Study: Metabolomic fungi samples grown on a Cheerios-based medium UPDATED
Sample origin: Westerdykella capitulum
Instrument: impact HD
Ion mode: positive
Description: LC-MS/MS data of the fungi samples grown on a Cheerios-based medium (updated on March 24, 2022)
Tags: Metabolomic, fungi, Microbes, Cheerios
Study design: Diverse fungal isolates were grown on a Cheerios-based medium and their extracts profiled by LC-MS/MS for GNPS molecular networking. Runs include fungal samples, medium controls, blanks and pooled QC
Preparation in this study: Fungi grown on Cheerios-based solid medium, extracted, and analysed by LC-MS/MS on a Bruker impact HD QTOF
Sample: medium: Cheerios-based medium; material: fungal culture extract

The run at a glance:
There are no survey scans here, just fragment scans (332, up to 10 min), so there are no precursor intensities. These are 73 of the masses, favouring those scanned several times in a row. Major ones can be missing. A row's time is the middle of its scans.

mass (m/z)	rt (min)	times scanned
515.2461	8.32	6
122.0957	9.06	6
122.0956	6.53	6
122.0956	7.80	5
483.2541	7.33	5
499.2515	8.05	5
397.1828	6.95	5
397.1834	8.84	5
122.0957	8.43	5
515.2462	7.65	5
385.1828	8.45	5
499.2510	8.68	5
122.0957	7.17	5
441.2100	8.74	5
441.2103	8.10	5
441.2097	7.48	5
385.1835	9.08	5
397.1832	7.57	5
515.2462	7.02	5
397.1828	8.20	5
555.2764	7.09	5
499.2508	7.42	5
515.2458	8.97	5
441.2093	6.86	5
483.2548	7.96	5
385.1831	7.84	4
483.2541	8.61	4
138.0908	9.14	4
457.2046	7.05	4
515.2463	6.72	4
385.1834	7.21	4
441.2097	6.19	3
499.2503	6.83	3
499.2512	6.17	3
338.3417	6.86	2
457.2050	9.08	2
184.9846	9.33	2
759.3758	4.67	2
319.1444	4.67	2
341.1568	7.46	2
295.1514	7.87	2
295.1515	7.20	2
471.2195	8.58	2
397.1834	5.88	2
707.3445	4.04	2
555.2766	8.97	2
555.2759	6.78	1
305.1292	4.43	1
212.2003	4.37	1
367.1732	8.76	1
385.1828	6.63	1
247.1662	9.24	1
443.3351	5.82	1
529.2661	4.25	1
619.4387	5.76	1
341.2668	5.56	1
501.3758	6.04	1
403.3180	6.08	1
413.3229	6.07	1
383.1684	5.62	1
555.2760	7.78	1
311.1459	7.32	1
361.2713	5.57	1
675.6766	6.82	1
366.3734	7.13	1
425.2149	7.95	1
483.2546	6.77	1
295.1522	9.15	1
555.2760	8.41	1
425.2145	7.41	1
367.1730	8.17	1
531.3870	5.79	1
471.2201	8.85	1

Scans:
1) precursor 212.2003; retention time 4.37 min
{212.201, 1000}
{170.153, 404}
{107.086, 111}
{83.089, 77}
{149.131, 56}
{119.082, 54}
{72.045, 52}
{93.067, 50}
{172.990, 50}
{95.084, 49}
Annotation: Tentatively N-Ethyl-4-menthane-3-carboxamide, CCNC(=O)C1CC(C)CCC1C(C)C (C13H25NO, [M+H]+).
Fragment ions:
m/z 72.045 C3H6NO+ (C10H20 lost)
m/z 107.086 C8H11+
m/z 149.131 C11H17+
m/z 170.153 C10H20NO+ (C3H6 lost)
m/z 212.201 precursor
Chance of each structure for C13H25NO [M+H]+:
N-Ethyl-4-menthane-3-carboxamide, CCNC(=O)C1CC(C)CCC1C(C)C (0.65)
N,N,5-trimethyl-2-propan-2-ylcyclohexane-1-carboxamide, CC1CCC(C(C)C)C(C(=O)N(C)C)C1 (0.07)
none of these (0.28)

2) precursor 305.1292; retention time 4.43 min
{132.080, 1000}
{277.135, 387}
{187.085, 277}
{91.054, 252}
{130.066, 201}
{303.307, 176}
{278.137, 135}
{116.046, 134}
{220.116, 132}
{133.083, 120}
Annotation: [M+H]+ of C19H16N2O2; a weak lead is 3,6-dibenzylidene-1-methylpiperazine-2,5-dione, Cn1c(=Cc2ccccc2)c(O)nc(=Cc2ccccc2)c1=O or something close to it.
Fragment ions:
m/z 91.054 C7H7+
m/z 130.066 C9H8N+ (C10H9NO2 lost)
m/z 132.080 C9H10N+ (C10H7NO2 lost)
m/z 187.085 C11H11N2O+ (C8H6O lost)
Chance of each structure for C19H16N2O2 [M+H]+:
3,6-dibenzylidene-1-methylpiperazine-2,5-dione, Cn1c(=Cc2ccccc2)c(O)nc(=Cc2ccccc2)c1=O (0.41)
none of these (0.59)

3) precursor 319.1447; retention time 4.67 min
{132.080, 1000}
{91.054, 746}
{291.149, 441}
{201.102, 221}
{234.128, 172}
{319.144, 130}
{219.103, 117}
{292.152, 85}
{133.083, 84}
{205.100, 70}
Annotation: Ion C20H19N2O2+, likely [M+H]+ of C20H18N2O2; structure open. Likely class: Diazines.
Fragment ions:
m/z 91.054 C7H7+
m/z 132.080 C9H10N+ (C11H9NO2 lost)
m/z 201.102 C12H13N2O+ (C8H6O lost)
m/z 205.100 C16H13+ (C4H6N2O2 lost)
m/z 219.103 C16H13N+•
m/z 234.128 C17H16N+ (C3H3NO2 lost)
m/z 291.149 C19H19N2O+ (CO lost)
m/z 319.144 precursor
Chance of each structure for C20H18N2O2 [M+H]+:
3,6-dibenzylidene-1,4-dimethylpiperazine-2,5-dione, Cn1c(=O)c(=Cc2ccccc2)n(C)c(=O)c1=Cc1ccccc1 (0.48)
none of these (0.52)

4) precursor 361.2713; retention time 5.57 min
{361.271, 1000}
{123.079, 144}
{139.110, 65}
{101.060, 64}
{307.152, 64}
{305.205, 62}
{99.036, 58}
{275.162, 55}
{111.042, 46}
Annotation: Ion C21H38NaO3+, likely [M+Na]+ of C21H38O3; structure open. This ion alone may not settle the call.
Fragment ions:
m/z 101.060 C5H9O2+
m/z 111.042 C4H8NaO2+
m/z 123.079 C8H11O+
m/z 139.110 C7H16NaO+
m/z 275.162 C15H24NaO3+ (C6H14 lost)
m/z 361.271 precursor

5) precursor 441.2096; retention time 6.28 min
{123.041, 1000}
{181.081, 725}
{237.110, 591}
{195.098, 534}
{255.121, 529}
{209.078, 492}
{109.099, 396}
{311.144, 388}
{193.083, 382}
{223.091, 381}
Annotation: Ion C20H34NaO9+, likely [M+Na]+ of C20H34O9; structure open. This scan alone may not settle the call.
Fragment ions:
m/z 311.144 C14H24NaO6+ (C6H10O3 lost)

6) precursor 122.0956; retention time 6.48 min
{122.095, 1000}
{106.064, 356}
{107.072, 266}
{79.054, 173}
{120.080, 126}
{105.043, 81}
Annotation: Ion C8H12N+, likely [M+H]+ of C8H11N; structure open. Likely class: Pyridines and derivatives.
Fragment ions:
m/z 79.054 C6H7+ (C2H5N lost)
m/z 106.064 C7H8N+ (CH4 lost)
m/z 107.072 C7H9N+•
m/z 122.095 precursor
Chance of each structure for C8H11N [M+H]+:
2,4,6-Trimethylpyridine, Cc1cc(C)nc(C)c1 (0.38)
2,3,6-trimethylpyridine, Cc1ccc(C)c(C)n1 (0.04)
none of these (0.58)

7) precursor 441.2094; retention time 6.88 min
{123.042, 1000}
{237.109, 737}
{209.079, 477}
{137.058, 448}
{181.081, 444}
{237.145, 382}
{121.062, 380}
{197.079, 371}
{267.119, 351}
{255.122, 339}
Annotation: Ion C20H34NaO9+, likely [M+Na]+ of C20H34O9; structure open. This scan alone may not settle the call.
Fragment ions:
m/z 237.145 C12H22NaO3+

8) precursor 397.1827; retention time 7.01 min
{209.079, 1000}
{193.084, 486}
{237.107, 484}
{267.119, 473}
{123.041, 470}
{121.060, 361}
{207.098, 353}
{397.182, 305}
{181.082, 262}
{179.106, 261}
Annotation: Ion C18H30NaO8+, likely [M+Na]+ of C18H30O8; structure open.
Fragment ions:
m/z 179.106 C11H15O2+
m/z 207.098 C10H16NaO3+ (C8H14O5 lost)
m/z 397.182 precursor

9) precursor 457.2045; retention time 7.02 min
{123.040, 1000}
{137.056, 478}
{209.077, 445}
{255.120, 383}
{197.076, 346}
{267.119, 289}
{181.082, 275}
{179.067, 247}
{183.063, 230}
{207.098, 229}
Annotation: Ion C20H34NaO10+, likely [M+Na]+ of C20H34O10; structure open. This scan alone may not settle the call.
Fragment ions:
m/z 207.098 C10H16NaO3+

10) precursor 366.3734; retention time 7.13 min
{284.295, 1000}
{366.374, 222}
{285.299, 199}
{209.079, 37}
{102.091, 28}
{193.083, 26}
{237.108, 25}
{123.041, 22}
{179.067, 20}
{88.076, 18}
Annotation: Ion C24H48NO+, likely [M+H]+ of C24H47NO; structure open. This scan alone may not settle the call.
Fragment ions:
m/z 284.295 C18H38NO+ (C6H10 lost)
m/z 366.374 precursor
Chance of each structure for C24H47NO [M+H]+:
N-cyclohexyloctadecanamide, CCCCCCCCCCCCCCCCCC(=O)NC1CCCCC1 (0.33)
none of these (0.67)

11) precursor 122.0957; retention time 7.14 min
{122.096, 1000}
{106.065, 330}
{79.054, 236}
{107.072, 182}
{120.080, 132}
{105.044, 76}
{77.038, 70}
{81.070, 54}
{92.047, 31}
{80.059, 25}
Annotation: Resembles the [M+H]+ spectrum of 3,5-Dimethylpyridine (Cc1cncc(C)c1, m/z 108.0808); the precursor differs by +CH2. So [M+H]+ of C8H11N. Most simply one more CH2 (methylated form or homolog), position undetermined. The formula is firmer than the structure.
Fragment ions:
m/z 77.038 C6H5+ (C2H7N lost)
m/z 79.054 C6H7+ (C2H5N lost)
m/z 81.070 C6H9+ (C2H3N lost)
m/z 106.065 C7H8N+ (CH4 lost)
m/z 107.072 C7H9N+•
m/z 122.096 precursor

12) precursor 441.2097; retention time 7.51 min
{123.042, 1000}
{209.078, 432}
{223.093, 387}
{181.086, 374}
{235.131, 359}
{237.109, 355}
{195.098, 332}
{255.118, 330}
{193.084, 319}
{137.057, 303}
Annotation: Ion C20H34NaO9+, likely [M+Na]+ of C20H34O9; structure open. This scan alone may not settle the call.

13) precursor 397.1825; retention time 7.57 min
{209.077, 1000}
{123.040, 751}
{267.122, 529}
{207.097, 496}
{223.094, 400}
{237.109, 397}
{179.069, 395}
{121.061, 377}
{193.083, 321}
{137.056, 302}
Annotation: Ion C18H30NaO8+, likely [M+Na]+ of C18H30O8; structure open. This scan alone may not settle the call.

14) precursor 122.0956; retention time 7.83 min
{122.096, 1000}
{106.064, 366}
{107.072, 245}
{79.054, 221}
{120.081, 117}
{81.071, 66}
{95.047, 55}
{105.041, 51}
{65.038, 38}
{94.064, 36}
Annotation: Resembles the [M+H]+ spectrum of 3,5-Dimethylpyridine (Cc1cncc(C)c1, m/z 108.0808); the precursor differs by +CH2. So [M+H]+ of C8H11N. Most simply one more CH2 (methylated form or homolog), position undetermined. The formula is firmer than the structure.
Fragment ions:
m/z 65.038 C5H5+ (C3H7N lost)
m/z 79.054 C6H7+ (C2H5N lost)
m/z 81.071 C6H9+ (C2H3N lost)
m/z 94.064 C6H8N+ (C2H4 lost)
m/z 106.064 C7H8N+ (CH4 lost)
m/z 107.072 C7H9N+•
m/z 122.096 precursor

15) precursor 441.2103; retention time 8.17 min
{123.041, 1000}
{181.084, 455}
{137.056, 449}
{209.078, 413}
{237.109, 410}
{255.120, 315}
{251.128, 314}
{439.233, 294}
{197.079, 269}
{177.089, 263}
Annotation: Ion C20H34NaO9+, likely [M+Na]+ of C20H34O9; structure open. This scan alone may not settle the call.
Fragment ions:
m/z 251.128 C14H19O4+

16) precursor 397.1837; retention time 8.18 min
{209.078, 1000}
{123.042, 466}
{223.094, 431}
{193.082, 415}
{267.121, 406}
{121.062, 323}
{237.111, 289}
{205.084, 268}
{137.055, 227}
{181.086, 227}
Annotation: Ion C18H30NaO8+, likely [M+Na]+ of C18H30O8; structure open. This scan alone may not settle the call.
Fragment ions:
m/z 205.084 C10H14NaO3+ (C8H16O5 lost)

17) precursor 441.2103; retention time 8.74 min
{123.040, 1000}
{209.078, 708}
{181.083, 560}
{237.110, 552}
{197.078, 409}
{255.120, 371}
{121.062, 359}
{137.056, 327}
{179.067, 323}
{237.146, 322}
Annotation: Ion C20H34NaO9+, likely [M+Na]+ of C20H34O9; structure open. This scan alone may not settle the call.
Fragment ions:
m/z 237.146 C12H22NaO3+

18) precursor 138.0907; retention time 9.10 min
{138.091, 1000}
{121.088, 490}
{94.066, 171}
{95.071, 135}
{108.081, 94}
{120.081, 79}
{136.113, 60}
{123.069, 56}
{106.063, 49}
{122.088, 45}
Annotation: Ion C8H12NO+, likely [M+H]+ of C8H11NO; structure open.
Fragment ions:
m/z 94.066 C6H8N+ (C2H4O lost)
m/z 108.081 C7H10N+ (CH2O lost)
m/z 120.081 C8H10N+ (H2O lost)
m/z 121.088 C8H11N+•
m/z 123.069 C7H9NO+•
m/z 138.091 precursor

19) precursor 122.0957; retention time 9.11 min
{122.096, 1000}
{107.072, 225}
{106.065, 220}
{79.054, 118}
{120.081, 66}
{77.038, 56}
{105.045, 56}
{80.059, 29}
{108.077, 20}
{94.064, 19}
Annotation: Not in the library, but it fragments like 3,5-Dimethylpyridine (Cc1cncc(C)c1) offset by +14.0157 = +CH2. That gives C8H11N ([M+H]+). Suggests one more CH2 (methylated form or homolog). The formula is firmer than the structure.
Fragment ions:
m/z 77.038 C6H5+ (C2H7N lost)
m/z 79.054 C6H7+ (C2H5N lost)
m/z 94.064 C6H8N+ (C2H4 lost)
m/z 106.065 C7H8N+ (CH4 lost)
m/z 107.072 C7H9N+•
m/z 122.096 precursor

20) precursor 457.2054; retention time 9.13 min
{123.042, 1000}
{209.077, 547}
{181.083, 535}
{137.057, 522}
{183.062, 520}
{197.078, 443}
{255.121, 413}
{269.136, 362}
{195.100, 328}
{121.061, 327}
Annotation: Ion C20H34NaO10+, likely [M+Na]+ of C20H34O10; structure open. This scan alone may not settle the call.

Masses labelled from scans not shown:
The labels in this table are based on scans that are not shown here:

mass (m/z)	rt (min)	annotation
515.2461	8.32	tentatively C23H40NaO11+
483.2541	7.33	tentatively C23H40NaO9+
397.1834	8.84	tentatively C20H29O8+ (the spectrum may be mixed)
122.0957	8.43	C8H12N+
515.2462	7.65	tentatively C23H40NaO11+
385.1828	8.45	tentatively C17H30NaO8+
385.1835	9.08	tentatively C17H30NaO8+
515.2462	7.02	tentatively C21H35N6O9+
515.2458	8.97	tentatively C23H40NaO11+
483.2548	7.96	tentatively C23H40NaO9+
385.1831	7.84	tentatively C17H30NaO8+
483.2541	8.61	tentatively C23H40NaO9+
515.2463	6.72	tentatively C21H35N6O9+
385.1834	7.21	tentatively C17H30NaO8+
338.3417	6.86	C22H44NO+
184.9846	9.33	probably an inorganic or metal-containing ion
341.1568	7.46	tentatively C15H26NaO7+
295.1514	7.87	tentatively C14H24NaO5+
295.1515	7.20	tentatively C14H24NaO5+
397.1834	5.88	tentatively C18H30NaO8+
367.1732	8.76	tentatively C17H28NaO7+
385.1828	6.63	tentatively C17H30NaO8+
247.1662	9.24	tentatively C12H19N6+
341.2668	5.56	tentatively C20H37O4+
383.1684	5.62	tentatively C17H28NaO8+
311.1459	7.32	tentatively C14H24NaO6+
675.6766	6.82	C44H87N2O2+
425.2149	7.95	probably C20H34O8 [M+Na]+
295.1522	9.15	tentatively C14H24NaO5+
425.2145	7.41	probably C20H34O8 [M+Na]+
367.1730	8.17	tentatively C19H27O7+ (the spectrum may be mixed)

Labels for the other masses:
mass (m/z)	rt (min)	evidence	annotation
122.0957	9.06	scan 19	probably C8H11N [M+H]+
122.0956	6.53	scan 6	probably C8H11N [M+H]+
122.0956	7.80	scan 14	probably C8H11N [M+H]+
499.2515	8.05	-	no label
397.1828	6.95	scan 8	probably C18H30O8 [M+Na]+
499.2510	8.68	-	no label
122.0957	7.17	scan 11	probably C8H11N [M+H]+
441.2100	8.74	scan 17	probably C20H34O9 [M+Na]+
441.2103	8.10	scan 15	probably C20H34O9 [M+Na]+
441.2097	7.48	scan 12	probably C20H34O9 [M+Na]+
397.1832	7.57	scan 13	probably C18H30O8 [M+Na]+
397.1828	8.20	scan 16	probably C18H30O8 [M+Na]+
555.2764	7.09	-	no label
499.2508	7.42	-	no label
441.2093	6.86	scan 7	probably C20H34O9 [M+Na]+
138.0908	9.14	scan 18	probably C8H11NO [M+H]+
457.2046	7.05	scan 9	probably C20H34O10 [M+Na]+
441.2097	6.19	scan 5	probably C20H34O9 [M+Na]+
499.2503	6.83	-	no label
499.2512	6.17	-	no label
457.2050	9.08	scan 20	probably C20H34O10 [M+Na]+
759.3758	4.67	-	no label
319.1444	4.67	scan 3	probably C20H18N2O2 [M+H]+
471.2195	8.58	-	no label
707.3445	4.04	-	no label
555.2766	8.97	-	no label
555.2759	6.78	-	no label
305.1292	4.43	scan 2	tentatively 3,6-dibenzylidene-1-methylpiperazine-2,5-dione or an isomer, C19H16N2O2 [M+H]+
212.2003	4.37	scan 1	tentatively N-Ethyl-4-menthane-3-carboxamide, C13H25NO [M+H]+
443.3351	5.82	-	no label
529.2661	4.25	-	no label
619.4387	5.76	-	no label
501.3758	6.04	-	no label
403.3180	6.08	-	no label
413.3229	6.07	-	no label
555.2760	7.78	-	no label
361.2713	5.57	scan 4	probably C21H38O3 [M+Na]+
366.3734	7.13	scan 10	probably C24H47NO [M+H]+
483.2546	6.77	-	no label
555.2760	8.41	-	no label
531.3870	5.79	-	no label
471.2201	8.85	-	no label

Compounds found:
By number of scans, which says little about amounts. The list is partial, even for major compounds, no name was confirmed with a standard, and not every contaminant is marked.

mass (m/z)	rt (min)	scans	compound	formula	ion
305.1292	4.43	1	tentatively 3,6-dibenzylidene-1-methylpiperazine-2,5-dione or an isomer	C19H16N2O2	[M+H]+
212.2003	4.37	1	tentatively N-Ethyl-4-menthane-3-carboxamide	C13H25NO	[M+H]+